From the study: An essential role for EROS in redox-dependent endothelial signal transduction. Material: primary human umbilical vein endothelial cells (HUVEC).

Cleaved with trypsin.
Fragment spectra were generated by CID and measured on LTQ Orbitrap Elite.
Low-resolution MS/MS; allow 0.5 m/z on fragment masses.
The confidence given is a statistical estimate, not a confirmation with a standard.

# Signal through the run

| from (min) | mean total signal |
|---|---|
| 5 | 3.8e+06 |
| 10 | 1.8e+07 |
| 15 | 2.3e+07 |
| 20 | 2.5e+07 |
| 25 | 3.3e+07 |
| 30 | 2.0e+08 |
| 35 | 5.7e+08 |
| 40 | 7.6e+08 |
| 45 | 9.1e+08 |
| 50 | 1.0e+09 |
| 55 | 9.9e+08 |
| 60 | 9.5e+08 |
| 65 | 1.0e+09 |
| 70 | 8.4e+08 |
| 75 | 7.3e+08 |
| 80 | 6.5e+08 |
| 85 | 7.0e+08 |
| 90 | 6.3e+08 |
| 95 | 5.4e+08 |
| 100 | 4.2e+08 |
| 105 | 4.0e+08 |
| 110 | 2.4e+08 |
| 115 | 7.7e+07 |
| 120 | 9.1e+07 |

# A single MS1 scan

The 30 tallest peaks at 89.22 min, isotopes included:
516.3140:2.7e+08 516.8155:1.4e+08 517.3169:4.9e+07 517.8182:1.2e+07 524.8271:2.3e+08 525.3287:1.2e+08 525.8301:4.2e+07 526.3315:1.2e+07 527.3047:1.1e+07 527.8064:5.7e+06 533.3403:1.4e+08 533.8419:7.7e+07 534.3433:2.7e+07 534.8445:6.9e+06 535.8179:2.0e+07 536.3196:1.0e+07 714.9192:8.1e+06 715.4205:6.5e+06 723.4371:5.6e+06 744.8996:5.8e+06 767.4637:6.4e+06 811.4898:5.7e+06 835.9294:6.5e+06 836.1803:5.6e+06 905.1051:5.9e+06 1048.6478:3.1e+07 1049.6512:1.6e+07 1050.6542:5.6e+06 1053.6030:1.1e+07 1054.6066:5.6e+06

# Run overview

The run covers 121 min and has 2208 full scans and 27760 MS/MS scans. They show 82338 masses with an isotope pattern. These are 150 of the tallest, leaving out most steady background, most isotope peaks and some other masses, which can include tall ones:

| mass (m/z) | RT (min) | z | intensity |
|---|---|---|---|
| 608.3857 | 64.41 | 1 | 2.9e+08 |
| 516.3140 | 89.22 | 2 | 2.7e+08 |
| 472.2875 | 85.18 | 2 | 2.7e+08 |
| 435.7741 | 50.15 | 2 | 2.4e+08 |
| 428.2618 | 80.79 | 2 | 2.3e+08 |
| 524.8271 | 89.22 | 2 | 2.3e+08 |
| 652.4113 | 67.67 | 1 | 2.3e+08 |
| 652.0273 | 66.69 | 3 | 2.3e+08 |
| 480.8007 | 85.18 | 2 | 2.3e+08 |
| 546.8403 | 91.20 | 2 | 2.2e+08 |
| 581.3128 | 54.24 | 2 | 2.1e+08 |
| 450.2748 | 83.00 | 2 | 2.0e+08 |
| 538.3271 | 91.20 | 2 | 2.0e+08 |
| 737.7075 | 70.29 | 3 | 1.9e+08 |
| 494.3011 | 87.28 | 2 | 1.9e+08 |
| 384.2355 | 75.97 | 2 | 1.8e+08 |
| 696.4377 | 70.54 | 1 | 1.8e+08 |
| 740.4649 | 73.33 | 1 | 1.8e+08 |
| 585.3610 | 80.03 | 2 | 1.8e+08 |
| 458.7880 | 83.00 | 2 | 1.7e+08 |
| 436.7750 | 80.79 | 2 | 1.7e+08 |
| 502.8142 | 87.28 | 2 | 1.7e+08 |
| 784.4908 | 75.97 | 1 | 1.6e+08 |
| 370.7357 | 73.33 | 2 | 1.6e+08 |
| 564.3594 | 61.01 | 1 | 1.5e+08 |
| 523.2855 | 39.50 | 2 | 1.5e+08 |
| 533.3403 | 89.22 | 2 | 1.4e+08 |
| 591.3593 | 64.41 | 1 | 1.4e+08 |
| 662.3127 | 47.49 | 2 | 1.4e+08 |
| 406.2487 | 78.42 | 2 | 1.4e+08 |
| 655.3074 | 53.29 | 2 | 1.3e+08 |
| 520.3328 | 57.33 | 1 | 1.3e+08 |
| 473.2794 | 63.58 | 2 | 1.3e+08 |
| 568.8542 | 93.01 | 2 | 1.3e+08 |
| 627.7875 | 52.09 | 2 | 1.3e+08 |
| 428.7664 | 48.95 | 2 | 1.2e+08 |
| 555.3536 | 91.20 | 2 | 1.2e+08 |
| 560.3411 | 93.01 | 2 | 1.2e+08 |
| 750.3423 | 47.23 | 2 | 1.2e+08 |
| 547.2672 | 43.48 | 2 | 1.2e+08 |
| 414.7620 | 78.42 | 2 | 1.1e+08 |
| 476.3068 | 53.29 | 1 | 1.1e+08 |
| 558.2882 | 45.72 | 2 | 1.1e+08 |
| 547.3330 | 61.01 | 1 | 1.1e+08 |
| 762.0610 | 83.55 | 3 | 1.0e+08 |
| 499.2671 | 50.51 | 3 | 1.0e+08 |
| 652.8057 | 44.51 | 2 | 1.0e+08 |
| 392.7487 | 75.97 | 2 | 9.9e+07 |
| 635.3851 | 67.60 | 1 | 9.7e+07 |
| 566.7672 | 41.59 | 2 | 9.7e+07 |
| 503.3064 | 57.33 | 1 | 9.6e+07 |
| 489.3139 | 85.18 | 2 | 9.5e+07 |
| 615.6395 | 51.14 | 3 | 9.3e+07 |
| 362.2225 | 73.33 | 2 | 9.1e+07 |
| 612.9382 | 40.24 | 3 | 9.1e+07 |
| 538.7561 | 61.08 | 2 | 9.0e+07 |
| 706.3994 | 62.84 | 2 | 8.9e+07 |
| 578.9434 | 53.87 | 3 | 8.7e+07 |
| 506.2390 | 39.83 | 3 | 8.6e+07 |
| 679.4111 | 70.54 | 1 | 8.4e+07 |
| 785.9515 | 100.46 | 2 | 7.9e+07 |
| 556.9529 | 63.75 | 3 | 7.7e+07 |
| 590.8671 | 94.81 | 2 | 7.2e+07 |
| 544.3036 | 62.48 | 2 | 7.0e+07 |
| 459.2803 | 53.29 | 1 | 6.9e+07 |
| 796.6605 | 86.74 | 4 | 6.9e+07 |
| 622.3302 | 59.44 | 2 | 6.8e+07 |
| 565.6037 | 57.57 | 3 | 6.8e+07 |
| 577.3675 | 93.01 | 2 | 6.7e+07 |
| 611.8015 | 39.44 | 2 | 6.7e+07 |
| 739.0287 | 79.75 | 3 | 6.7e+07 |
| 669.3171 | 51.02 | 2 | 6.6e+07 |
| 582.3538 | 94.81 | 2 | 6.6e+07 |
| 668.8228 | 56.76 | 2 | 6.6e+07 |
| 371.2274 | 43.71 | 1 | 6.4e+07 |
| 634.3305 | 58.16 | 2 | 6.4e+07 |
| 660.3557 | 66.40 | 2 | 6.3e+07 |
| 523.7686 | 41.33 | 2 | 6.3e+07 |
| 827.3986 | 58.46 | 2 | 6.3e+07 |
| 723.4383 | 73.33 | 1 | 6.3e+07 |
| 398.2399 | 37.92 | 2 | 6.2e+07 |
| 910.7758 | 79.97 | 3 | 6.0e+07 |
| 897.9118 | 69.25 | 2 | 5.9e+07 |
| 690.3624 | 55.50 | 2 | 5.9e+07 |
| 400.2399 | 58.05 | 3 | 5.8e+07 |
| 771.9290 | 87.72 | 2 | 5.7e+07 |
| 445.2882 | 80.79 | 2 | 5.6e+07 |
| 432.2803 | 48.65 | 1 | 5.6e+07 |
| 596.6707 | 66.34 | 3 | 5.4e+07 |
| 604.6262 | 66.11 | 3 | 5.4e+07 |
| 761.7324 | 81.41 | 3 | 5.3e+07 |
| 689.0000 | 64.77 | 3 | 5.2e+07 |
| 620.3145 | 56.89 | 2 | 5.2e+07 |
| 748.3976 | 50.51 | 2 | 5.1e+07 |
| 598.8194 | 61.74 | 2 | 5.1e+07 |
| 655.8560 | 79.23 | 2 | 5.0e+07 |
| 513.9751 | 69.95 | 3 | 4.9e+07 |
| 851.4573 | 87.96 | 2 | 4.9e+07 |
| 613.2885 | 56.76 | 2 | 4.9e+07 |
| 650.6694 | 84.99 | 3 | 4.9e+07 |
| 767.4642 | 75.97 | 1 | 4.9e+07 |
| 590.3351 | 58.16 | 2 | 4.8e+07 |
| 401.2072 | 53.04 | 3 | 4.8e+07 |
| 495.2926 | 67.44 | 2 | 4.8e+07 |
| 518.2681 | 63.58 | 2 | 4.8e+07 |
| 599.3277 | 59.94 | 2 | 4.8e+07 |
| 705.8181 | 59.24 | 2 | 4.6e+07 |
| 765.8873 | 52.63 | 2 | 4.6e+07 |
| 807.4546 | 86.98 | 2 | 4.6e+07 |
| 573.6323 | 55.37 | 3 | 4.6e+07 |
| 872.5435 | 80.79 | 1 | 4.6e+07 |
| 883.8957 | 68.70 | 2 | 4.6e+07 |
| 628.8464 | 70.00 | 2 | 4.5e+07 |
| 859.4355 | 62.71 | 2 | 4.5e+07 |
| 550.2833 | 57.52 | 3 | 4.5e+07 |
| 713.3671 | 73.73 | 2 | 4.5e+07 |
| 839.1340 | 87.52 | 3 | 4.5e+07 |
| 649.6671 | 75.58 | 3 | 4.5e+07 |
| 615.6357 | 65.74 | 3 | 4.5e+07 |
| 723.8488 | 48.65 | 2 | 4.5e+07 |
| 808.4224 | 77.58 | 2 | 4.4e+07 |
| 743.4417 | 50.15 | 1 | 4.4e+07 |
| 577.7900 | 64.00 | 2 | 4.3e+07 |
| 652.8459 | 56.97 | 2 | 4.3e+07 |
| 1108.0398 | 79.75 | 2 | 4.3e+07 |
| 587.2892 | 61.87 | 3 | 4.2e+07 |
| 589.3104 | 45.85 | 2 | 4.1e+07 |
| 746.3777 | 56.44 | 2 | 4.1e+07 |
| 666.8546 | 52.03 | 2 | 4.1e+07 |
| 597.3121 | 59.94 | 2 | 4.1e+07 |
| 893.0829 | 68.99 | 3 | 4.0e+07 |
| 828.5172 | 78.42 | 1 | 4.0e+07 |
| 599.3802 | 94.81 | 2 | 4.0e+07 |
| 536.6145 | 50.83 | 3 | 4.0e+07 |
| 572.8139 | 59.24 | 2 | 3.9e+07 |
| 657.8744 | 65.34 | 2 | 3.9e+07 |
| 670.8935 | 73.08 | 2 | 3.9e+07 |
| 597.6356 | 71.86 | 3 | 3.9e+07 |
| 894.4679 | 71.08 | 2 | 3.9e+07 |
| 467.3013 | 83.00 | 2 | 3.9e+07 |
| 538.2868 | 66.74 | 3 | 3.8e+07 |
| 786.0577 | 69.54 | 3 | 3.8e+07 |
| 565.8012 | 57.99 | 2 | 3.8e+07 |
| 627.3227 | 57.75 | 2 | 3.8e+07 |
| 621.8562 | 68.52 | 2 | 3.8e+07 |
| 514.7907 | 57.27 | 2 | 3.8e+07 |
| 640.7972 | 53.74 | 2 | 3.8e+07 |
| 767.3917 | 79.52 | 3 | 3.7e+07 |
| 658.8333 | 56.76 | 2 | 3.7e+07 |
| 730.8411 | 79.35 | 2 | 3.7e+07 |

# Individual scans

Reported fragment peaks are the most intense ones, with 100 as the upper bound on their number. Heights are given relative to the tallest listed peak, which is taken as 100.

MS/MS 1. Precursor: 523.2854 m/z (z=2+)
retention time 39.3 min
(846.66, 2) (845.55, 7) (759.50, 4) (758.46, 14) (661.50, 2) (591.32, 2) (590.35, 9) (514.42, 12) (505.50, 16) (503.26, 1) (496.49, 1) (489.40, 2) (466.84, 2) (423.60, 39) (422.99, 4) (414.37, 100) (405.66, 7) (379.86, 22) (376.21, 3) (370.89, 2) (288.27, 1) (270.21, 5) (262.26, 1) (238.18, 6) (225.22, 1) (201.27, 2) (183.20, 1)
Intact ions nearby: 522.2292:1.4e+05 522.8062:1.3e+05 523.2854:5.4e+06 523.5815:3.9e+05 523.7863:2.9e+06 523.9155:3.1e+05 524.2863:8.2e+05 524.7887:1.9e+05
Proposed sequence: LSSPATLNSR - secure, 99%
Peaks accounted for: 414.37 -> y8-H2O^2+, 423.60 -> y8^2+, 379.86 -> y7^2+, 758.46 -> y7, 514.42 -> prec-H2O^2+, 590.35 -> y5, 845.55 -> y8, 270.21 -> b3-H2O, 759.50 -> y7 M+1, 376.21 -> y3, 201.27 -> b2, 370.89 -> y7-H2O^2+, 591.32 -> y5 M+1, 846.66 -> y8 M+1, 489.40 -> y4, 288.27 -> b3, 183.20 -> b2-H2O, 262.26 -> y2

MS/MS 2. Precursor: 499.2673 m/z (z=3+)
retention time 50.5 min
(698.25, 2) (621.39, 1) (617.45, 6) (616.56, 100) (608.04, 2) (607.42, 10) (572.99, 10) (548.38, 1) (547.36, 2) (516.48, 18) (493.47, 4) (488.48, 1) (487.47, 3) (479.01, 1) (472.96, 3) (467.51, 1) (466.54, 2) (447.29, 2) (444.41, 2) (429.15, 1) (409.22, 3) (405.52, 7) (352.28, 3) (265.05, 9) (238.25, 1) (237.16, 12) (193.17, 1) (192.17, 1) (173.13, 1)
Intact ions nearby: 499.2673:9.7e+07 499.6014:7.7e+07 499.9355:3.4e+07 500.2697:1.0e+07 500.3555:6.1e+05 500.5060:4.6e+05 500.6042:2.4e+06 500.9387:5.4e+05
Proposed sequence: TYSLGSALRPSTSR - secure, 99%
Peaks accounted for: 616.56 -> y12^2+, 516.48 -> y10^2+, 237.16 -> a2, 607.42 -> y12-H2O^2+, 572.99 -> y11^2+, 265.05 -> b2, 493.47 -> prec-H2O^3+, 409.22 -> y7^2+, 547.36 -> y5, 444.41 -> y8^2+, 548.38 -> y5 M+1

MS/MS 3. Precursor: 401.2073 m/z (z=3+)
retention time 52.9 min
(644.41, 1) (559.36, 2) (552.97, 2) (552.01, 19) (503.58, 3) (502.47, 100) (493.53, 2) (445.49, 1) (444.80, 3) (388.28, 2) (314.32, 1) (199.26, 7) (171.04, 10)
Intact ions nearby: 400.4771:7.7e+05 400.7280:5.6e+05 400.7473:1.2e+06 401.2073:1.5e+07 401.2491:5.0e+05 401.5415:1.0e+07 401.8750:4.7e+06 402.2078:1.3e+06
Proposed sequence: VVDLMAHMASK - secure, 99%
Peaks accounted for: 502.47 -> y9^2+, 552.01 -> y10^2+, 171.04 -> a2, 199.26 -> b2, 444.80 -> y8^2+, 388.28 -> y7^2+, 644.41 -> y6

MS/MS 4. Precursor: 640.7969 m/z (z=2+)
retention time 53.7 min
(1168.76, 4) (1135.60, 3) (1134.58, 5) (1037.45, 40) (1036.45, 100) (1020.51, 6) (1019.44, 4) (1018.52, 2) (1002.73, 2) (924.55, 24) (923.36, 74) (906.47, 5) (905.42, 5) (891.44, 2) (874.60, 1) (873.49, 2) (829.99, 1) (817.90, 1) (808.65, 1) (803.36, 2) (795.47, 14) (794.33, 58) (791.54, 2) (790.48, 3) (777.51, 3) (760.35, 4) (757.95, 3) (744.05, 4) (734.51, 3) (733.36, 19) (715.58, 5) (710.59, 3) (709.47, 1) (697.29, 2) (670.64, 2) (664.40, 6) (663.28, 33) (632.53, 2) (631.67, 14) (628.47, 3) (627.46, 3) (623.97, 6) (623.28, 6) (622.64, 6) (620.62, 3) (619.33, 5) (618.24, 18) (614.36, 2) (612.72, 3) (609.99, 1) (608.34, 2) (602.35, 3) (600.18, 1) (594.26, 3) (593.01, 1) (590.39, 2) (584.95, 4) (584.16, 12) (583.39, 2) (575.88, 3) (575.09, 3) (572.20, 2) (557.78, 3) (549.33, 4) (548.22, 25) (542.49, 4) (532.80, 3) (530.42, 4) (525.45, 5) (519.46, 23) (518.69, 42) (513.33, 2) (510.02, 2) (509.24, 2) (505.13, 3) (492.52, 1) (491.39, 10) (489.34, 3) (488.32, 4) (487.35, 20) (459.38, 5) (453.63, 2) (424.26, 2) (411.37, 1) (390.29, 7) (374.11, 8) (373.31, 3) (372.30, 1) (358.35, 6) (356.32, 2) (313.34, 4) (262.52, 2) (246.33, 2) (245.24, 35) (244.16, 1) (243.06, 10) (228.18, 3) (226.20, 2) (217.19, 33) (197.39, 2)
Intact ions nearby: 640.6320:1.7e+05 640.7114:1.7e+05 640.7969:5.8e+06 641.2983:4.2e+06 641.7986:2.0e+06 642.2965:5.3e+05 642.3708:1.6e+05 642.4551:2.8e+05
Proposed sequence: LMIEMDGTENK - secure, 99%
Peaks accounted for: 1036.45 -> y9, 923.36 -> y8, 794.33 -> y7, 518.69 -> y9^2+, 1037.45 -> y9 M+1, 245.24 -> b2, 663.28 -> y6, 217.19 -> a2, 548.22 -> y5, 924.55 -> y8 M+1, 487.35 -> b4, 733.36 -> b6, 618.24 -> b5, 795.47 -> y7 M+1, 631.67 -> prec-H2O^2+, 584.16 -> y10^2+, 491.39 -> y4, 243.06 -> y2-H2O, 390.29 -> y3, 664.40 -> y6 M+1, 358.35 -> b3, 1020.51 -> b9, 619.33 -> b5 M+1, 905.42 -> y8-H2O, 1134.58 -> b10, 549.33 -> y5 M+1, 1019.44 -> y9-NH3, 488.32 -> b4 M+1, 1135.60 -> b10 M+1, 734.51 -> b6 M+1, 790.48 -> b7, 891.44 -> b8, 1018.52 -> y9-H2O, 791.54 -> b7 M+1, 492.52 -> y4 M+1

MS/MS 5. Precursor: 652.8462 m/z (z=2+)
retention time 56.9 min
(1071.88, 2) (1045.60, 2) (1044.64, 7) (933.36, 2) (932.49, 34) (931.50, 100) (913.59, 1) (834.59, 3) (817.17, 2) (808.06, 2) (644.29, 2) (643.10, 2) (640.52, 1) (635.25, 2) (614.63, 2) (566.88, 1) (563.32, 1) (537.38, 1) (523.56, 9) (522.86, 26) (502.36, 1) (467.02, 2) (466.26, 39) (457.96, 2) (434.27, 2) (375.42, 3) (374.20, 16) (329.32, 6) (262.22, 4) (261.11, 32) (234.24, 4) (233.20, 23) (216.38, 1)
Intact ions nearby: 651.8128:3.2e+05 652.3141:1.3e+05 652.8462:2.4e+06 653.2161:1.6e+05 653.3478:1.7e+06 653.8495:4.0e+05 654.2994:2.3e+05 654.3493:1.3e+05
Proposed sequence: FLIPNASQAESK - probable, 90%
Peaks accounted for: 931.50 -> y9, 466.26 -> y9^2+, 932.49 -> y9 M+1, 261.11 -> b2, 522.86 -> y10^2+, 233.20 -> a2, 374.20 -> b3, 1044.64 -> y10, 834.59 -> y8, 1071.88 -> b10, 1045.60 -> y10 M+1, 434.27 -> y4

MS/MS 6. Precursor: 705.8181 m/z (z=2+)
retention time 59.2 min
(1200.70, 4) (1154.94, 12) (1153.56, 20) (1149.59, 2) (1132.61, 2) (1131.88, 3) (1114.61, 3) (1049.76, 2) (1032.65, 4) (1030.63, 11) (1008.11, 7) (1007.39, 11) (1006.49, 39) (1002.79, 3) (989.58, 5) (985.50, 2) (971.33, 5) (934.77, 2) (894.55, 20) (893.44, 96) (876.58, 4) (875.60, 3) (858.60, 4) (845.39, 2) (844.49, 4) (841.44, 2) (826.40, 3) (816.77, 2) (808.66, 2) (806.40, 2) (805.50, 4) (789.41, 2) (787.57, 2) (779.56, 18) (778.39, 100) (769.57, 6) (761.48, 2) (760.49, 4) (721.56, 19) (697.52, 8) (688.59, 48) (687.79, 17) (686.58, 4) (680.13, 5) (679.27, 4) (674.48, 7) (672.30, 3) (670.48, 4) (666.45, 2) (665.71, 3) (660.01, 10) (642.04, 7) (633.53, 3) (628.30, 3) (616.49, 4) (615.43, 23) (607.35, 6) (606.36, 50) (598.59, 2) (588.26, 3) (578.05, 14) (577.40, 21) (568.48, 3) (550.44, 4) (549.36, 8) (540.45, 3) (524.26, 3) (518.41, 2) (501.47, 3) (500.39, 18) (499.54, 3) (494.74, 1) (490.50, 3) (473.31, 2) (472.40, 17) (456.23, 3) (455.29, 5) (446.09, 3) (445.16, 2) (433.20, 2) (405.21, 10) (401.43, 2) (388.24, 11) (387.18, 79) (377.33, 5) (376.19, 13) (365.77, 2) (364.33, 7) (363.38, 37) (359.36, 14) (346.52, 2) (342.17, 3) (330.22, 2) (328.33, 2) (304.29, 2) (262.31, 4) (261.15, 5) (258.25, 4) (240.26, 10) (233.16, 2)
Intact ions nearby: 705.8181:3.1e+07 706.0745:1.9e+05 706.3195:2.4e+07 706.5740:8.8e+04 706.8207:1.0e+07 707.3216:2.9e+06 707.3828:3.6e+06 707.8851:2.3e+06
Proposed sequence: EQFLDGDGWTSR - secure, 99%
Peaks accounted for: 778.39 -> y7, 893.44 -> y8, 387.18 -> b3-H2O, 606.36 -> y5, 1006.49 -> y9, 363.38 -> y3, 615.43 -> b5-H2O, 577.40 -> y10^2+, 1153.56 -> y10, 894.55 -> y8 M+1, 721.56 -> y6, 779.56 -> y7 M+1, 500.39 -> b4-H2O, 1007.39 -> y9 M+1, 240.26 -> b2-H2O, 405.21 -> b3, 549.36 -> y4, 364.33 -> y3 M+1, 607.35 -> y5 M+1, 989.58 -> y9-NH3, 258.25 -> b2, 844.49 -> b8-H2O, 805.50 -> b7, 616.49 -> b5-H2O M+1, 672.30 -> b6-H2O, 501.47 -> b4-H2O M+1, 518.41 -> b4, 1149.59 -> b10, 806.40 -> b7 M+1

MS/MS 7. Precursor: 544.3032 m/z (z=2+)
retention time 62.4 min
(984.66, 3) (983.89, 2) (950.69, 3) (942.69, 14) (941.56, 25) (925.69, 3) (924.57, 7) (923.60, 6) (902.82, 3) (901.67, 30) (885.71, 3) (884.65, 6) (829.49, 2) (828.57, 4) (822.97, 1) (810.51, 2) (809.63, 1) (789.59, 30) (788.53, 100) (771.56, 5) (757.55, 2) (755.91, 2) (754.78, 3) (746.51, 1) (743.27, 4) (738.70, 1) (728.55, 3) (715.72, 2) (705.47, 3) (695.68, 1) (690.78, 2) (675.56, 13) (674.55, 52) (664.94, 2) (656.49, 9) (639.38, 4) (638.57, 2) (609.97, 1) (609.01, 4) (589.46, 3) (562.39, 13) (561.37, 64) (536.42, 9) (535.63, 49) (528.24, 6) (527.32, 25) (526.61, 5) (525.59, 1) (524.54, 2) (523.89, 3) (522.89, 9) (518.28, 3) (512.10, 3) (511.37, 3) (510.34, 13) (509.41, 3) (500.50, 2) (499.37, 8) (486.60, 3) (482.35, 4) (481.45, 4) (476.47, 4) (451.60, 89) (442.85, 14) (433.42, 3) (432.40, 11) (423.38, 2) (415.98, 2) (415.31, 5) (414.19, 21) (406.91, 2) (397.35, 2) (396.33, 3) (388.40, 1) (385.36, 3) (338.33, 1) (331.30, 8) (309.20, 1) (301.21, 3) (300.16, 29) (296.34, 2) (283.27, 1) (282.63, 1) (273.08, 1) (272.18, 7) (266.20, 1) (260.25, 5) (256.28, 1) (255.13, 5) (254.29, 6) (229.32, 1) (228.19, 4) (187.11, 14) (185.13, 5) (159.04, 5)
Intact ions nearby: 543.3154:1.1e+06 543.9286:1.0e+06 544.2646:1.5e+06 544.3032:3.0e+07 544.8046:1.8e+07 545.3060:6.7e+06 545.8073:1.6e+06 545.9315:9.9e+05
Proposed sequence: DALNIETAIK - secure, 99%
Peaks accounted for: 788.53 -> y7, 451.60 -> y8^2+, 561.37 -> y5, 674.55 -> y6, 535.63 -> prec-H2O^2+, 789.59 -> y7 M+1, 901.67 -> y8, 300.16 -> b3, 941.56 -> b9, 527.32 -> b5, 414.19 -> b4, 942.69 -> b9 M+1, 187.11 -> b2, 562.39 -> y5 M+1, 675.56 -> y6 M+1, 510.34 -> b5-NH3, 432.40 -> y4, 656.49 -> y6-H2O or b6, 499.37 -> a5, 331.30 -> y3, 924.57 -> b9-NH3, 272.18 -> a3, 528.24 -> b5 M+1, 923.60 -> b9-H2O, 884.65 -> y8-NH3, 159.04 -> a2, 771.56 -> y7-NH3, 260.25 -> y2, 828.57 -> b8, 639.38 -> b6-NH3, 925.69 -> b9-NH3 M+1, 902.82 -> y8 M+1, 885.71 -> y8-NH3 M+1, 396.33 -> b4-H2O, 511.37 -> b5-NH3 M+1, 509.41 -> b5-H2O, 433.42 -> y4 M+1, 829.49 -> b8 M+1, 757.55 -> b7

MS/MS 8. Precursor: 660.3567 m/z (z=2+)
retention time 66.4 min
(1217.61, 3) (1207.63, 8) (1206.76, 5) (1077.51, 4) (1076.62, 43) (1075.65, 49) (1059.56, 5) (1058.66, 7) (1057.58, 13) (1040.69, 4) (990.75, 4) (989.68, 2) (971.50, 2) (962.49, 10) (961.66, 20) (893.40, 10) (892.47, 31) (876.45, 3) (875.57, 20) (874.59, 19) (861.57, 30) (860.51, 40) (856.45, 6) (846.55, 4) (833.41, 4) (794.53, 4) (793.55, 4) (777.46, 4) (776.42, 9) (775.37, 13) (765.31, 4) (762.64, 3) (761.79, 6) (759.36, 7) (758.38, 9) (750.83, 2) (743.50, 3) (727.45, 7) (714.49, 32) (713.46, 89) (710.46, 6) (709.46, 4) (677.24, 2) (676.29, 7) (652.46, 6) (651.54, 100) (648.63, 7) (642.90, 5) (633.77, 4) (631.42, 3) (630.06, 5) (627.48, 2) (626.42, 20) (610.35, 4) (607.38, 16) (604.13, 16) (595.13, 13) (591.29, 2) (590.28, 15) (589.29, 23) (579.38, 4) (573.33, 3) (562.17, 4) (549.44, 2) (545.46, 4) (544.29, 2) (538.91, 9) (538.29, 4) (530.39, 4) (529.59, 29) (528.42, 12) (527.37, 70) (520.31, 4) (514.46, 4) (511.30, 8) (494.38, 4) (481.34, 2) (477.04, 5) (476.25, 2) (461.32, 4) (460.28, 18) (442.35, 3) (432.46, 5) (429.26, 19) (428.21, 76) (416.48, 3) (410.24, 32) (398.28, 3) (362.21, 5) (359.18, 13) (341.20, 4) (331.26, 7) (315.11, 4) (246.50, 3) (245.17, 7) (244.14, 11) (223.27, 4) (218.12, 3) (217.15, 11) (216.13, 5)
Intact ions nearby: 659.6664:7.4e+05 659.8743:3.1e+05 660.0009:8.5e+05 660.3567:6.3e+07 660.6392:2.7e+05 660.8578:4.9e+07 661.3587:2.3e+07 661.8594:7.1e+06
Proposed sequence: IMNTFSVVPSPK - secure, 99%
Peaks accounted for: 651.54 -> prec-H2O^2+, 713.46 -> y7, 428.21 -> y4, 527.37 -> y5, 1075.65 -> y10, 860.51 -> y8, 410.24 -> y4-H2O, 714.49 -> y7 M+1, 892.47 -> b8, 529.59 -> y10-H2O^2+, 589.29 -> b5-H2O, 626.42 -> y6, 875.57 -> b8-NH3, 961.66 -> y9, 874.59 -> b8-H2O, 429.26 -> y4 M+1, 460.28 -> b4, 607.38 -> b5, 604.13 -> y11^2+, 1057.58 -> y10-H2O, 775.37 -> b7-H2O, 359.18 -> b3, 528.42 -> y5 M+1, 217.15 -> a2, 244.14 -> y2, 962.49 -> y9 M+1, 893.40 -> b8 M+1, 676.29 -> b6-H2O, 1206.76 -> y11, 461.32 -> b4 M+1, 793.55 -> b7, 579.38 -> a5, 341.20 -> b3-H2O, 876.45 -> b8-NH3 M+1, 442.35 -> b4-H2O, 627.48 -> y6 M+1, 971.50 -> b9-H2O, 677.24 -> b6-H2O M+1, 989.68 -> b9

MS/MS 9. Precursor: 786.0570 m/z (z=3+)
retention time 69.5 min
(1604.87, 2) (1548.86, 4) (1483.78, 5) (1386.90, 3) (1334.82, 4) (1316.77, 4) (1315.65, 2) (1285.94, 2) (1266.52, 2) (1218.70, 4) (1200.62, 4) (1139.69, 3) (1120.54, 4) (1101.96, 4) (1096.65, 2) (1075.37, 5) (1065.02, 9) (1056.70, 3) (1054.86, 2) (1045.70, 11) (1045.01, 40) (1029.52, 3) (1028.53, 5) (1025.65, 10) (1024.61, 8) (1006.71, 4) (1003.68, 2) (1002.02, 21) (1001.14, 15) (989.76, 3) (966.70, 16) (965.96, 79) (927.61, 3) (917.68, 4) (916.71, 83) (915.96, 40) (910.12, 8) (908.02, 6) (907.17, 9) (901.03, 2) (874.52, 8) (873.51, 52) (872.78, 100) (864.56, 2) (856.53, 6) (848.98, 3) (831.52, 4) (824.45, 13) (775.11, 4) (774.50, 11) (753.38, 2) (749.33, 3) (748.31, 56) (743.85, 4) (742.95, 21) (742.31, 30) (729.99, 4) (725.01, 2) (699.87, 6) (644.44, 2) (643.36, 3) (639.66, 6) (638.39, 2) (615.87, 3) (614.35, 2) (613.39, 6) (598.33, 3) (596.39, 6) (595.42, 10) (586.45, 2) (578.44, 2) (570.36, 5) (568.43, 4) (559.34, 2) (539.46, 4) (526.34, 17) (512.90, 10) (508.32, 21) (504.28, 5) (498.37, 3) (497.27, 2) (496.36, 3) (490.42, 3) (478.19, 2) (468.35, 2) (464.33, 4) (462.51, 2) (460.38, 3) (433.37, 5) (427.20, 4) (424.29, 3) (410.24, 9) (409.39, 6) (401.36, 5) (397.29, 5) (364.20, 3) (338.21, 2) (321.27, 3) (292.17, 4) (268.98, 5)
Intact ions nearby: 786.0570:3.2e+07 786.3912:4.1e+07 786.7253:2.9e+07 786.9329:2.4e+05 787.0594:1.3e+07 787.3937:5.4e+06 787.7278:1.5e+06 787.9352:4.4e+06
Proposed sequence: GGPGSAVSPYPTFNPSSDVAALHK - secure, 99%
Peaks accounted for: 872.78 -> y16^2+, 965.96 -> y18^2+, 748.31 -> y22^3+, 873.51 -> b10, 915.96 -> y17^2+, 1045.01 -> y20^2+, 742.31 -> y14^2+, 508.32 -> b7-H2O, 526.34 -> b7, 1001.14 -> y19^2+, 595.42 -> b8-H2O, 512.90 -> y10^2+, 410.24 -> b6-NH3, 907.17 -> y17-H2O^2+, 1024.61 -> y10, 874.52 -> b10 M+1, 613.39 -> b8, 397.29 -> y3, 1483.78 -> y14, 427.20 -> b6, 539.46 -> y5, 1218.70 -> b13, 1200.62 -> b13-H2O, 643.36 -> y12^2+, 1386.90 -> y13, 927.61 -> y9, 338.21 -> b5-H2O, 614.35 -> b8 M+1, 638.39 -> y6, 468.35 -> y4

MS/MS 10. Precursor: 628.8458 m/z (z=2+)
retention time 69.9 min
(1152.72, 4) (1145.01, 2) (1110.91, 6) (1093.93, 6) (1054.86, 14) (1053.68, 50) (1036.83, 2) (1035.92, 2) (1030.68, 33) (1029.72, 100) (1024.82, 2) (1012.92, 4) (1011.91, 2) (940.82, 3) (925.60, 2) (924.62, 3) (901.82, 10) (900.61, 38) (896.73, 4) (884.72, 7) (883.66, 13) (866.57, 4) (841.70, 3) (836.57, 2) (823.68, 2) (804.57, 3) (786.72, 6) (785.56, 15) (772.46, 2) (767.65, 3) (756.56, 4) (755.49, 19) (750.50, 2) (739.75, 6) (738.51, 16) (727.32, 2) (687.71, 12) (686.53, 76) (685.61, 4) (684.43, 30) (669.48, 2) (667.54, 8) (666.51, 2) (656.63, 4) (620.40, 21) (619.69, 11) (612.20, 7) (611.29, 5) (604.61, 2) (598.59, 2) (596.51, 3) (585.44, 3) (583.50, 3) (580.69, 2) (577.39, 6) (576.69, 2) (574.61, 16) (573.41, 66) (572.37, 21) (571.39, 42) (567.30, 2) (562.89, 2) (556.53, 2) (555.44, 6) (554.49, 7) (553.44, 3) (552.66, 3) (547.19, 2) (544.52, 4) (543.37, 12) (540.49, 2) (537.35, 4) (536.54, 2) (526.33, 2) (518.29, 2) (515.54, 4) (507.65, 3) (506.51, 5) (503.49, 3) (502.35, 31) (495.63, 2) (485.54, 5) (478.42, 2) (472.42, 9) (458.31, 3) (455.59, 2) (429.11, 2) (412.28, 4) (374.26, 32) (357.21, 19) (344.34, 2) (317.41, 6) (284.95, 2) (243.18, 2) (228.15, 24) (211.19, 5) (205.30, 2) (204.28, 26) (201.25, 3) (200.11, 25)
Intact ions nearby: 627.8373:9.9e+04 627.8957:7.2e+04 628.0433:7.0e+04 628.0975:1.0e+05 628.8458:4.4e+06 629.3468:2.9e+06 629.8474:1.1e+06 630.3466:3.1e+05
Proposed sequence: NIEDVIAQGIGK - secure, 99%
Peaks accounted for: 1029.72 -> y10, 686.53 -> y7, 573.41 -> y6, 1053.68 -> b10, 571.39 -> b5, 900.61 -> y9, 1030.68 -> y10 M+1, 374.26 -> y4, 502.35 -> y5, 684.43 -> b6, 204.28 -> y2, 200.11 -> a2, 228.15 -> b2, 572.37 -> b5 M+1, 755.49 -> b7, 357.21 -> b3, 738.51 -> b7-NH3, 785.56 -> y8, 1054.86 -> b10 M+1, 883.66 -> b8 or y9-NH3, 687.71 -> y7 M+1, 543.37 -> a5, 619.69 -> prec-H2O^2+, 472.42 -> b4, 317.41 -> y3, 786.72 -> y8 M+1, 211.19 -> b2-NH3, 866.57 -> b8-NH3, 685.61 -> b6 M+1, 756.56 -> b7 M+1, 503.49 -> y5 M+1, 553.44 -> b5-H2O, 666.51 -> b6-H2O

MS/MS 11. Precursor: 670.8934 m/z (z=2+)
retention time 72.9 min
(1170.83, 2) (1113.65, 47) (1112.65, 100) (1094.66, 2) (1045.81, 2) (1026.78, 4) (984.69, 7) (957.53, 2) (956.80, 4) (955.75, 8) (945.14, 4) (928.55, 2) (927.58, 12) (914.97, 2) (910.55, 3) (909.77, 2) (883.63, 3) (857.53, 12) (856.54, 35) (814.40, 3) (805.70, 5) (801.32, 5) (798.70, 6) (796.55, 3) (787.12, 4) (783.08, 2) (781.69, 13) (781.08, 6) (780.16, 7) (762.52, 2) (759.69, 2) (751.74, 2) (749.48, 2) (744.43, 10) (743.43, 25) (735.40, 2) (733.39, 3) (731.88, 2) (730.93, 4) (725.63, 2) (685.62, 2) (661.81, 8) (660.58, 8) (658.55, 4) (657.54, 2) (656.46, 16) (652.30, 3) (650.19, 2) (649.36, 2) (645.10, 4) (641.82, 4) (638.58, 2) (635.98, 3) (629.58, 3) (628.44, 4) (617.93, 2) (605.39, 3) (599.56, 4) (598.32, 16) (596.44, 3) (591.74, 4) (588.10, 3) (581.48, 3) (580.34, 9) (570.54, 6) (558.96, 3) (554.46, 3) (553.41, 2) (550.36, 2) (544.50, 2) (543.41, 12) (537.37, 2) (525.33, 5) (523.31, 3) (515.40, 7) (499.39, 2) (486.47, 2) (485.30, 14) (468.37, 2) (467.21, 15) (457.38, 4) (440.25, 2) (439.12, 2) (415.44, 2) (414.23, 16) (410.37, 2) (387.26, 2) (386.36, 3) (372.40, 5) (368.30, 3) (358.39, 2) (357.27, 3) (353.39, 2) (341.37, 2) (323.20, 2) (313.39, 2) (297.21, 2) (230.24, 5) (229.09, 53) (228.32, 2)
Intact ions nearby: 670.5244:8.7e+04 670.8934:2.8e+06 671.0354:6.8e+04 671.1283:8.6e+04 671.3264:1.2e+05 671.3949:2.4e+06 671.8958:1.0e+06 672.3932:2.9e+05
Proposed sequence: LGGSAVISLEGKPL - secure, 99%
Peaks accounted for: 1112.65 -> b12, 229.09 -> y2, 1113.65 -> y11, 856.54 -> y8, 743.43 -> y7, 656.46 -> y6, 598.32 -> b7, 414.23 -> y4, 467.21 -> b6-H2O, 485.30 -> b6, 927.58 -> b10, 543.41 -> y5, 857.53 -> y8 M+1, 744.43 -> y7 M+1, 580.34 -> b7-H2O, 955.75 -> y9, 984.69 -> b11, 525.33 -> y5-H2O, 956.80 -> y9 M+1, 457.38 -> a6, 1026.78 -> y10, 386.36 -> b5, 581.48 -> b7-H2O M+1, 368.30 -> b5-H2O, 357.27 -> y3, 657.54 -> y6 M+1, 1170.83 -> y12, 486.47 -> b6 M+1, 928.55 -> b10 M+1, 1094.66 -> b12-H2O, 468.37 -> b6-H2O M+1, 544.50 -> y5 M+1

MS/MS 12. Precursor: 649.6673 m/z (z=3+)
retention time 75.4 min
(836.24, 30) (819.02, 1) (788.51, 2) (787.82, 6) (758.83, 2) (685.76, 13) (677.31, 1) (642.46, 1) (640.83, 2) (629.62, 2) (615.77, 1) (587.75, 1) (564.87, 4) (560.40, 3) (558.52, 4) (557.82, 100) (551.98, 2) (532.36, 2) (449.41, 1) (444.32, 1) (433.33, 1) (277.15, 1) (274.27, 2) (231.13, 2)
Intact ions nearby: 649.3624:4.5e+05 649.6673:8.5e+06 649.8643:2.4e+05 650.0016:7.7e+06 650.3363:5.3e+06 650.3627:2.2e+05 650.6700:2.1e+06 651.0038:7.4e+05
Proposed sequence: EFPGFLENQKDPLAVDK - probable, 90%
Peaks accounted for: 557.82 -> y15^3+, 836.24 -> y15^2+, 685.76 -> y12^2+, 787.82 -> y14^2+, 560.40 -> b5-H2O

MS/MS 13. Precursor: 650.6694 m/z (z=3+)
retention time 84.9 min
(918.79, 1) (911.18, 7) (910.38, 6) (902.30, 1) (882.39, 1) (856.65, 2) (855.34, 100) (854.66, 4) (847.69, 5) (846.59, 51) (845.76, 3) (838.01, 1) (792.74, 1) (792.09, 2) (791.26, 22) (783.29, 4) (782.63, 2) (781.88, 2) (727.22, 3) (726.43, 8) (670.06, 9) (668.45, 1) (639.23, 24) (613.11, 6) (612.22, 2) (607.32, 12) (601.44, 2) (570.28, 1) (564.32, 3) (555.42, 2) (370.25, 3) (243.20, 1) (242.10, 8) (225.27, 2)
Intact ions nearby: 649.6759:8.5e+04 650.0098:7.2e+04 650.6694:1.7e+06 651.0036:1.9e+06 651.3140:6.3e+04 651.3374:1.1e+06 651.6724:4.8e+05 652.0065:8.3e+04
Proposed sequence: LQQELDDLLVDLDHQR - secure, 99%
Peaks accounted for: 855.34 -> y14^2+, 791.26 -> y13^2+, 607.32 -> y15-H2O^3+ or y15-NH3^3+, 670.06 -> y11^2+, 242.10 -> b2, 726.43 -> y12^2+, 613.11 -> y15^3+, 783.29 -> y6

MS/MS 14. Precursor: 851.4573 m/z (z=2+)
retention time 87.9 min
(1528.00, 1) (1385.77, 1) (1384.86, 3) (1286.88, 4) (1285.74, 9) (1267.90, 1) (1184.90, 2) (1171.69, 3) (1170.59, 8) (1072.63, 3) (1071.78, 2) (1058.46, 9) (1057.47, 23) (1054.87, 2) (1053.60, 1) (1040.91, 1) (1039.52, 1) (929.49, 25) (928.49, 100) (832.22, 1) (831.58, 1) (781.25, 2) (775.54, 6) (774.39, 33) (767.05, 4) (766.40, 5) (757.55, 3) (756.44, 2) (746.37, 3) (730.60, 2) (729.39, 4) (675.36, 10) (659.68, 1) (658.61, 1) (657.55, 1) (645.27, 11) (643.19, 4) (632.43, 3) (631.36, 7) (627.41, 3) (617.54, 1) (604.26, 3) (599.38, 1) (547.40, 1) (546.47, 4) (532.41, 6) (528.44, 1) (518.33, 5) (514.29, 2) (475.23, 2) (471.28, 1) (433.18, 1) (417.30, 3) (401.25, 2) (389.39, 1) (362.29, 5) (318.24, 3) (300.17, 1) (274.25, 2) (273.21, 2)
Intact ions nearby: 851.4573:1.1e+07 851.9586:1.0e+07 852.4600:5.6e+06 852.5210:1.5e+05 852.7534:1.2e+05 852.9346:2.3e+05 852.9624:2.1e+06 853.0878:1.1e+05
Proposed sequence: AVFVDLEPTVIDEVR - secure, 99%
Peaks accounted for: 928.49 -> y8, 774.39 -> b7, 929.49 -> y8 M+1, 1057.47 -> y9, 645.27 -> b6, 1058.46 -> y9 M+1, 1285.74 -> y11, 1170.59 -> y10, 631.36 -> y5, 532.41 -> b5, 775.54 -> b7 M+1, 766.40 -> y13^2+, 518.33 -> y4, 1286.88 -> y11 M+1, 643.19 -> y11^2+, 1384.86 -> y12, 1171.69 -> y10 M+1, 627.41 -> b6-H2O, 746.37 -> a7, 318.24 -> b3, 632.43 -> y5 M+1, 417.30 -> b4, 756.44 -> b7-H2O, 1071.78 -> b10, 1385.77 -> y12 M+1

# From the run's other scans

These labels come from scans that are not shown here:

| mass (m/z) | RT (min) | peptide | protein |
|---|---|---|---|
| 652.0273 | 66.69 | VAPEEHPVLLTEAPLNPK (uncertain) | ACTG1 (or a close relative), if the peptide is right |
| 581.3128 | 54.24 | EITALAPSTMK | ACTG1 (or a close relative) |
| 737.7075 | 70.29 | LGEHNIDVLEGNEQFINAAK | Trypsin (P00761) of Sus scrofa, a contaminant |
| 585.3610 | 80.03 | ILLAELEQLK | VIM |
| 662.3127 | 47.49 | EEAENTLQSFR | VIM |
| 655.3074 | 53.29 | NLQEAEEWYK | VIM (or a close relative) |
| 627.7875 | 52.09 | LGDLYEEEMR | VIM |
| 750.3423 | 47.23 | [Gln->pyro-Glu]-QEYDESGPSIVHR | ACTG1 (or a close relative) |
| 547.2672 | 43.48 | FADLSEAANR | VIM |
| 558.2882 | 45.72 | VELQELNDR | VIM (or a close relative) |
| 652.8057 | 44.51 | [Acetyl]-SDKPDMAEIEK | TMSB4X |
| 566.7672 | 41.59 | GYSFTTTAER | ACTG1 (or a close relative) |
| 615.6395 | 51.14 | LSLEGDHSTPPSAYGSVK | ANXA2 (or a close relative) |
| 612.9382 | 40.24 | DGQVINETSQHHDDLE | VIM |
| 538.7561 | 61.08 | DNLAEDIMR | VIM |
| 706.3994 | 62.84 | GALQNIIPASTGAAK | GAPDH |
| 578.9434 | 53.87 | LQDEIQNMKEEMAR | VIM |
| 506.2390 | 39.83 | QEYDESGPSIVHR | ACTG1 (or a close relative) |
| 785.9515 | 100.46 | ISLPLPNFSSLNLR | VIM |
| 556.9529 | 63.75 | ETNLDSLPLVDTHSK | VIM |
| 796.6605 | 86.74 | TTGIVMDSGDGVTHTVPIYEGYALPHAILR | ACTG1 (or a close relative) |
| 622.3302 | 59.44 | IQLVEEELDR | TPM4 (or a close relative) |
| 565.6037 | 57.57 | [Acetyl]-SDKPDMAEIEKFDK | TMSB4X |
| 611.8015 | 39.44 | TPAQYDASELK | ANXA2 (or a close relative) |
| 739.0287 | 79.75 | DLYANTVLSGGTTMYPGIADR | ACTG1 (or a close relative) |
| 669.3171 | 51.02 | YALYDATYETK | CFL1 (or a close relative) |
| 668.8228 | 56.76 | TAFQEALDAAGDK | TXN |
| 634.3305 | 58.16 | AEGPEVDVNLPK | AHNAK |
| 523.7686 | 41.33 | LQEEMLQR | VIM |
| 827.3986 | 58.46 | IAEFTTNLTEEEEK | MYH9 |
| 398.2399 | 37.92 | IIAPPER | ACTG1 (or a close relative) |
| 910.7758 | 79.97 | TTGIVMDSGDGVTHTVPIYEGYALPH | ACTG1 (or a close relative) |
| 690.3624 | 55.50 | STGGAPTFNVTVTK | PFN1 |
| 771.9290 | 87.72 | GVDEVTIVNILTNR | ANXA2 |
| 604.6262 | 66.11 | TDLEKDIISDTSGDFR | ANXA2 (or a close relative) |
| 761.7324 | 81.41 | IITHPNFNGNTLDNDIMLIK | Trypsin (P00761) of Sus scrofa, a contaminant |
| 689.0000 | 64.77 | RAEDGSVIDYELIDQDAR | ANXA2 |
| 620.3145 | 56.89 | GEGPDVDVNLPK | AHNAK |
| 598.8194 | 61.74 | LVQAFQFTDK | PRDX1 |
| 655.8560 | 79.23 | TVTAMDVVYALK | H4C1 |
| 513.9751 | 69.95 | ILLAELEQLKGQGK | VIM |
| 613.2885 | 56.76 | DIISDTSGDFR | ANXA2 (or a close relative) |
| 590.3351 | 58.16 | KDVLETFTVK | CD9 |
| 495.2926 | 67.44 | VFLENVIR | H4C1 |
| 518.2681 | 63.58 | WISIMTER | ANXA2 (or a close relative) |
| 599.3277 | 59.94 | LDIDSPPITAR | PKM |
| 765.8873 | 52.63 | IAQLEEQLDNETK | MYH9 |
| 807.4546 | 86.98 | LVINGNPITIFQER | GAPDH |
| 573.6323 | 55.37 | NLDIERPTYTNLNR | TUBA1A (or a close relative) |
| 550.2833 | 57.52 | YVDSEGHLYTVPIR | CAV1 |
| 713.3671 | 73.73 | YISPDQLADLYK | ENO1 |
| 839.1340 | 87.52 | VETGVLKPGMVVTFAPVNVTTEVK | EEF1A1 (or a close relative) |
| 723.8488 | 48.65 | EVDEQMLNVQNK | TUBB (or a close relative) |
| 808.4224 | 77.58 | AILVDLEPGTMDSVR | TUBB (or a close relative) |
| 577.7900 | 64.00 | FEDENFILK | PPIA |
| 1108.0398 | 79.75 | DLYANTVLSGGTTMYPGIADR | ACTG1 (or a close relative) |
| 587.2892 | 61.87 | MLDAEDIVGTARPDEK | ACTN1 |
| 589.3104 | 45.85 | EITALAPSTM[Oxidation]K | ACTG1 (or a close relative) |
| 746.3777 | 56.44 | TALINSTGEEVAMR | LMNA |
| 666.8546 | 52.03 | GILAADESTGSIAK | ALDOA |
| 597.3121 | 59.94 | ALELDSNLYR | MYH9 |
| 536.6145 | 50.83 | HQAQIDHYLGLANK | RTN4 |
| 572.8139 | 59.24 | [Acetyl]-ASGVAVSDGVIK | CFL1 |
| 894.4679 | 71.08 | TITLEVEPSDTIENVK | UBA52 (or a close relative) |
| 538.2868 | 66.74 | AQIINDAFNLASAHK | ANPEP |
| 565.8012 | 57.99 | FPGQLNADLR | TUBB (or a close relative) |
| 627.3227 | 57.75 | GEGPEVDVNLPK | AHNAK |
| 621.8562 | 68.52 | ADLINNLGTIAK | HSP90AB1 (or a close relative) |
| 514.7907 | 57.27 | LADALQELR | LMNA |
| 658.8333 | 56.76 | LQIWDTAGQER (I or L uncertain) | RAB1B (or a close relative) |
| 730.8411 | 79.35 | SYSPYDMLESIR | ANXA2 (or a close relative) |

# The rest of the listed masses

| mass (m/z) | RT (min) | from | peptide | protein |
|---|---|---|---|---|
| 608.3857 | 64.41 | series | likely a PEG-type polymer or detergent, one of a series with steps of C2H4O | - |
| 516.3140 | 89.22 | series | likely a PEG-type polymer or detergent, one of a series with steps of C2H4O | - |
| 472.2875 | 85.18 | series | likely a PEG-type polymer or detergent, one of a series with steps of C2H4O | - |
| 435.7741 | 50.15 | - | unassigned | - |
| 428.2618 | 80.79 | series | likely a PEG-type polymer or detergent, one of a series with steps of C2H4O | - |
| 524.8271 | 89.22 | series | likely a PEG-type polymer or detergent, one of a series with steps of C2H4O | - |
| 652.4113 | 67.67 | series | likely a PEG-type polymer or detergent, one of a series with steps of C2H4O | - |
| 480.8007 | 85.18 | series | likely a PEG-type polymer or detergent, one of a series with steps of C2H4O | - |
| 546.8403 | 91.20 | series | likely a PEG-type polymer or detergent, one of a series with steps of C2H4O | - |
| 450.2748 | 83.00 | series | likely a PEG-type polymer or detergent, one of a series with steps of C2H4O | - |
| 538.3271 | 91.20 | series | likely a PEG-type polymer or detergent, one of a series with steps of C2H4O | - |
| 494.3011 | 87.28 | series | likely a PEG-type polymer or detergent, one of a series with steps of C2H4O | - |
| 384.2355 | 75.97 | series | likely a PEG-type polymer or detergent, one of a series with steps of C2H4O | - |
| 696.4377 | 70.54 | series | likely a PEG-type polymer or detergent, one of a series with steps of C2H4O | - |
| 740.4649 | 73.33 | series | likely a PEG-type polymer or detergent, one of a series with steps of C2H4O | - |
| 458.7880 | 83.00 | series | likely a PEG-type polymer or detergent, one of a series with steps of C2H4O | - |
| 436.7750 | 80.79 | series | likely a PEG-type polymer or detergent, one of a series with steps of C2H4O | - |
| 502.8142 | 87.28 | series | likely a PEG-type polymer or detergent, one of a series with steps of C2H4O | - |
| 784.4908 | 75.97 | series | likely a PEG-type polymer or detergent, one of a series with steps of C2H4O | - |
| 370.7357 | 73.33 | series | likely a PEG-type polymer or detergent, one of a series with steps of C2H4O | - |
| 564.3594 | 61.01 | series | likely a PEG-type polymer or detergent, one of a series with steps of C2H4O | - |
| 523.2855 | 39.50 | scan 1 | LSSPATLNSR | Trypsin (P00761) of Sus scrofa, a contaminant |
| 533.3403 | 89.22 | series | likely a PEG-type polymer or detergent, one of a series with steps of C2H4O | - |
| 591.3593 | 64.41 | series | likely a PEG-type polymer or detergent, one of a series with steps of C2H4O | - |
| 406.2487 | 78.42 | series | likely a PEG-type polymer or detergent, one of a series with steps of C2H4O | - |
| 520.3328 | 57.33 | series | likely a PEG-type polymer or detergent, one of a series with steps of C2H4O | - |
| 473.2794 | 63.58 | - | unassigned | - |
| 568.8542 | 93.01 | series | likely a PEG-type polymer or detergent, one of a series with steps of C2H4O | - |
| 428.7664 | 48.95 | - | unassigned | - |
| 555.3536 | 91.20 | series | likely a PEG-type polymer or detergent, one of a series with steps of C2H4O | - |
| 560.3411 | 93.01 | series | likely a PEG-type polymer or detergent, one of a series with steps of C2H4O | - |
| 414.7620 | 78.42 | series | likely a PEG-type polymer or detergent, one of a series with steps of C2H4O | - |
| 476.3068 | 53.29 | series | likely a PEG-type polymer or detergent, one of a series with steps of C2H4O | - |
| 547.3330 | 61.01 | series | likely a PEG-type polymer or detergent, one of a series with steps of C2H4O | - |
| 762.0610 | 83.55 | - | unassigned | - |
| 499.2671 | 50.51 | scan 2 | TYSLGSALRPSTSR | VIM |
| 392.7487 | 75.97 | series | likely a PEG-type polymer or detergent, one of a series with steps of C2H4O | - |
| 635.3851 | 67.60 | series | likely a PEG-type polymer or detergent, one of a series with steps of C2H4O | - |
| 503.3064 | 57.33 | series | likely a PEG-type polymer or detergent, one of a series with steps of C2H4O | - |
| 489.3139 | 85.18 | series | likely a PEG-type polymer or detergent, one of a series with steps of C2H4O | - |
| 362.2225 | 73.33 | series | likely a PEG-type polymer or detergent, one of a series with steps of C2H4O | - |
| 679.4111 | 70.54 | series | likely a PEG-type polymer or detergent, one of a series with steps of C2H4O | - |
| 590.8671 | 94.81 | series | likely a PEG-type polymer or detergent, one of a series with steps of C2H4O | - |
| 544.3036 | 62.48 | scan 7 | DALNIETAIK | ANXA2 (or a close relative) |
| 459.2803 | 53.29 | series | likely a PEG-type polymer or detergent, one of a series with steps of C2H4O | - |
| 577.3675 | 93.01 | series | likely a PEG-type polymer or detergent, one of a series with steps of C2H4O | - |
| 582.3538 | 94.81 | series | likely a PEG-type polymer or detergent, one of a series with steps of C2H4O | - |
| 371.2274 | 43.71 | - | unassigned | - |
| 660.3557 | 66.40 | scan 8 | IMNTFSVVPSPK | TUBB (or a close relative) |
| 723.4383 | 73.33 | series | likely a PEG-type polymer or detergent, one of a series with steps of C2H4O | - |
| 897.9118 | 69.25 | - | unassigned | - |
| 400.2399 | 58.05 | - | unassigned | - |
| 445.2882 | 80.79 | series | likely a PEG-type polymer or detergent, one of a series with steps of C2H4O | - |
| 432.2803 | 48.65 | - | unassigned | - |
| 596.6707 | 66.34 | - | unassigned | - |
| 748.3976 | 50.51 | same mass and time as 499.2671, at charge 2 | TYSLGSALRPSTSR | VIM |
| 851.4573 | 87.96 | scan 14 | AVFVDLEPTVIDEVR | TUBA1A (or a close relative) |
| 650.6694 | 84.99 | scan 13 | LQQELDDLLVDLDHQR | MYH9 |
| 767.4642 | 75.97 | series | likely a PEG-type polymer or detergent, one of a series with steps of C2H4O | - |
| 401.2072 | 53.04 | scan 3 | VVDLMAHMASK | GAPDH |
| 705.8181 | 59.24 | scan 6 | EQFLDGDGWTSR | CALR |
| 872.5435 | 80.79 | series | likely a PEG-type polymer or detergent, one of a series with steps of C2H4O | - |
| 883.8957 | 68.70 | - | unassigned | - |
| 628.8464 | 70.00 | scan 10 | NIEDVIAQGIGK | RPLP2 |
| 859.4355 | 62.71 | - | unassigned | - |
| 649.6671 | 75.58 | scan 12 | EFPGFLENQKDPLAVDK | S100A10 |
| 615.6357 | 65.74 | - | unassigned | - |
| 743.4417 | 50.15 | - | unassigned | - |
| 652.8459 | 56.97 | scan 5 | FLIPNASQAESK | YWHAZ |
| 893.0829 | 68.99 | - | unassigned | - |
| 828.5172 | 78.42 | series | likely a PEG-type polymer or detergent, one of a series with steps of C2H4O | - |
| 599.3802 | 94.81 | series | likely a PEG-type polymer or detergent, one of a series with steps of C2H4O | - |
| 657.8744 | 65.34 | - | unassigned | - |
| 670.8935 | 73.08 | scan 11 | LGGSAVISLEGKPL | CFL1 |
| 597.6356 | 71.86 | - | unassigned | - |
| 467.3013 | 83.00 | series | likely a PEG-type polymer or detergent, one of a series with steps of C2H4O | - |
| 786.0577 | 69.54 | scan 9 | GGPGSAVSPYPTFNPSSDVAALHK | ANXA1 |
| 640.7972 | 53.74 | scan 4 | LMIEMDGTENK | ENO1 |
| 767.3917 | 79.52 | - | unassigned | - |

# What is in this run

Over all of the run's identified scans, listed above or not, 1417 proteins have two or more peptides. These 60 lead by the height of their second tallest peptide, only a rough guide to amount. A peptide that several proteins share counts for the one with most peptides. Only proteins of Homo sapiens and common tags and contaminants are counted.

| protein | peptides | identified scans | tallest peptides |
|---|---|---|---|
| Actin, cytoplasmic 2 (ACTG1, P63261) (or a close relative) | 40 | 238 | 2.3e+08 2.1e+08 1.5e+08 |
| Trypsin (P00761, Sus scrofa), a common contaminant | 12 | 35 | 1.9e+08 1.5e+08 1.4e+08 |
| Vimentin (VIM, P08670) | 69 | 227 | 1.8e+08 1.4e+08 1.3e+08 |
| Annexin A2 (ANXA2, P07355) | 29 | 66 | 9.3e+07 7.1e+07 7.0e+07 |
| Thymosin beta-4 (TMSB4X, P62328) | 3 | 8 | 1.0e+08 6.8e+07 1.2e+06 |
| Tubulin alpha-1A chain (TUBA1A, Q71U36) (or a close relative) | 21 | 41 | 7.7e+07 6.2e+07 4.9e+07 |
| Profilin-1 (PFN1, P07737) | 6 | 12 | 5.9e+07 5.9e+07 3.7e+07 |
| Neuroblast differentiation-associated protein AHNAK (AHNAK, Q09666) | 170 | 201 | 6.4e+07 5.2e+07 3.8e+07 |
| Glyceraldehyde-3-phosphate dehydrogenase (GAPDH, P04406) | 30 | 53 | 8.9e+07 5.2e+07 4.8e+07 |
| Histone H4 (H4C1, P62805) | 9 | 73 | 7.5e+07 5.0e+07 4.8e+07 |
| Myosin-9 (MYH9, P35579) | 96 | 271 | 6.3e+07 4.9e+07 4.6e+07 |
| Elongation factor 1-alpha 1 (EEF1A1, P68104) (or a close relative) | 19 | 32 | 8.6e+07 4.9e+07 4.5e+07 |
| Tubulin beta chain (TUBB, P07437) | 31 | 50 | 6.3e+07 4.5e+07 4.4e+07 |
| Endoplasmin (HSP90B1, P14625) | 31 | 53 | 6.4e+07 4.3e+07 2.0e+07 |
| Alpha-actinin-1 (ACTN1, P12814) | 45 | 78 | 4.5e+07 4.2e+07 2.9e+07 |
| Reticulon-4 (RTN4, Q9NQC3) | 11 | 16 | 4.0e+07 3.9e+07 7.7e+06 |
| Cofilin-1 (CFL1, P23528) | 6 | 10 | 6.6e+07 3.9e+07 3.9e+07 |
| Prelamin-A/C (LMNA, P02545) | 30 | 49 | 4.1e+07 3.8e+07 3.0e+07 |
| Heat shock protein HSP 90-beta (HSP90AB1, P08238) | 27 | 44 | 6.2e+07 3.8e+07 2.8e+07 |
| Alpha-enolase (ENO1, P06733) | 17 | 30 | 4.5e+07 3.8e+07 3.4e+07 |
| Annexin A1 (ANXA1, P04083) | 17 | 22 | 4.4e+07 3.8e+07 1.9e+07 |
| Large ribosomal subunit protein P2 (RPLP2, P05387) | 9 | 10 | 4.5e+07 3.7e+07 1.9e+07 |
| Aminopeptidase N (ANPEP, P15144) | 30 | 56 | 3.8e+07 3.6e+07 2.4e+07 |
| 14-3-3 protein zeta/delta (YWHAZ, P63104) | 12 | 22 | 4.3e+07 3.6e+07 2.0e+07 |
| Peptidyl-prolyl cis-trans isomerase A (PPIA, P62937) | 9 | 17 | 4.3e+07 3.5e+07 2.4e+07 |
| Endoplasmic reticulum chaperone BiP (HSPA5, P11021) | 25 | 42 | 3.7e+07 3.4e+07 3.0e+07 |
| Pyruvate kinase PKM (PKM, P14618) | 22 | 27 | 4.8e+07 3.3e+07 2.1e+07 |
| Tropomyosin alpha-4 chain (TPM4, P67936) | 14 | 21 | 6.8e+07 3.3e+07 1.5e+07 |
| Peroxiredoxin-1 (PRDX1, Q06830) | 8 | 11 | 5.1e+07 3.3e+07 3.2e+07 |
| Protein disulfide-isomerase (P4HB, P07237) | 24 | 41 | 3.1e+07 3.1e+07 2.6e+07 |
| Fructose-bisphosphate aldolase A (ALDOA, P04075) | 11 | 25 | 4.1e+07 3.1e+07 2.6e+07 |
| Myosin light polypeptide 6 (MYL6, P60660) | 9 | 16 | 5.6e+07 3.1e+07 3.1e+07 |
| Heat shock cognate 71 kDa protein (HSPA8, P11142) | 20 | 66 | 6.3e+07 3.0e+07 3.0e+07 |
| Histone H2AX (H2AX, P16104) (or a close relative) | 9 | 14 | 7.1e+07 3.0e+07 2.4e+07 |
| Annexin A5 (ANXA5, P08758) | 20 | 26 | 3.6e+07 2.9e+07 1.5e+07 |
| Myosin regulatory light chain 12A (MYL12A, P19105) (or a close relative) | 9 | 13 | 6.8e+07 2.8e+07 2.3e+07 |
| Peptidyl-prolyl cis-trans isomerase B (PPIB, P23284) | 10 | 12 | 3.5e+07 2.8e+07 1.7e+07 |
| ATP synthase F(1) complex subunit beta, mitochondrial (ATP5F1B, P06576) | 22 | 38 | 2.8e+07 2.7e+07 2.1e+07 |
| Ubiquitin carboxyl-terminal hydrolase isozyme L1 (UCHL1, P09936) | 5 | 9 | 3.6e+07 2.7e+07 2.3e+07 |
| 10 kDa heat shock protein, mitochondrial (HSPE1, P61604) | 5 | 5 | 5.8e+07 2.7e+07 1.2e+07 |
| Protein disulfide-isomerase A3 (PDIA3, P30101) | 25 | 35 | 3.2e+07 2.6e+07 1.9e+07 |
| Heat shock protein beta-1 (HSPB1, P04792) | 11 | 19 | 2.8e+07 2.5e+07 2.2e+07 |
| Large ribosomal subunit protein eL8 (RPL7A, P62424) | 6 | 8 | 2.7e+07 2.5e+07 5.7e+06 |
| Filamin-A (FLNA, P21333) | 62 | 86 | 2.5e+07 2.4e+07 2.3e+07 |
| Moesin (MSN, P26038) | 30 | 75 | 2.3e+07 2.3e+07 2.2e+07 |
| Transgelin-2 (TAGLN2, P37802) | 9 | 16 | 2.7e+07 2.3e+07 1.8e+07 |
| Galectin-1 (LGALS1, P09382) | 6 | 16 | 3.2e+07 2.3e+07 1.6e+07 |
| Peptidyl-prolyl cis-trans isomerase FKBP1A (FKBP1A, P62942) | 3 | 6 | 3.7e+07 2.3e+07 6.9e+05 |
| Protein disulfide-isomerase A6 (PDIA6, Q15084) | 12 | 18 | 2.3e+07 2.2e+07 1.7e+07 |
| Integrin beta-1 (ITGB1, P05556) | 12 | 13 | 2.6e+07 2.2e+07 2.1e+07 |
| Calmodulin-1 (CALM1, P0DP23) | 8 | 45 | 3.7e+07 2.1e+07 1.2e+07 |
| Synaptic vesicle membrane protein VAT-1 homolog (VAT1, Q99536) | 13 | 25 | 2.2e+07 2.1e+07 1.8e+07 |
| Calreticulin (CALR, P27797) | 13 | 23 | 4.6e+07 2.1e+07 1.4e+07 |
| Histone H2B type 3-B (H2BC26, Q8N257) (or a close relative) | 3 | 10 | 8.7e+07 2.1e+07 6.7e+06 |
| Cytoskeleton-associated protein 4 (CKAP4, Q07065) | 21 | 35 | 2.8e+07 2.0e+07 1.9e+07 |
| Serpin H1 (SERPINH1, P50454) | 22 | 26 | 2.2e+07 2.0e+07 1.7e+07 |
| Eukaryotic initiation factor 4A-I (EIF4A1, P60842) | 17 | 19 | 2.4e+07 2.0e+07 1.0e+07 |
| Small ribosomal subunit protein uS3 (RPS3, P23396) | 11 | 13 | 2.1e+07 2.0e+07 1.9e+07 |
| ATP synthase F(1) complex subunit alpha, mitochondrial (ATP5F1A, P25705) | 21 | 29 | 2.1e+07 1.9e+07 1.9e+07 |
| Integrin alpha-5 (ITGA5, P08648) | 14 | 22 | 2.4e+07 1.9e+07 1.5e+07 |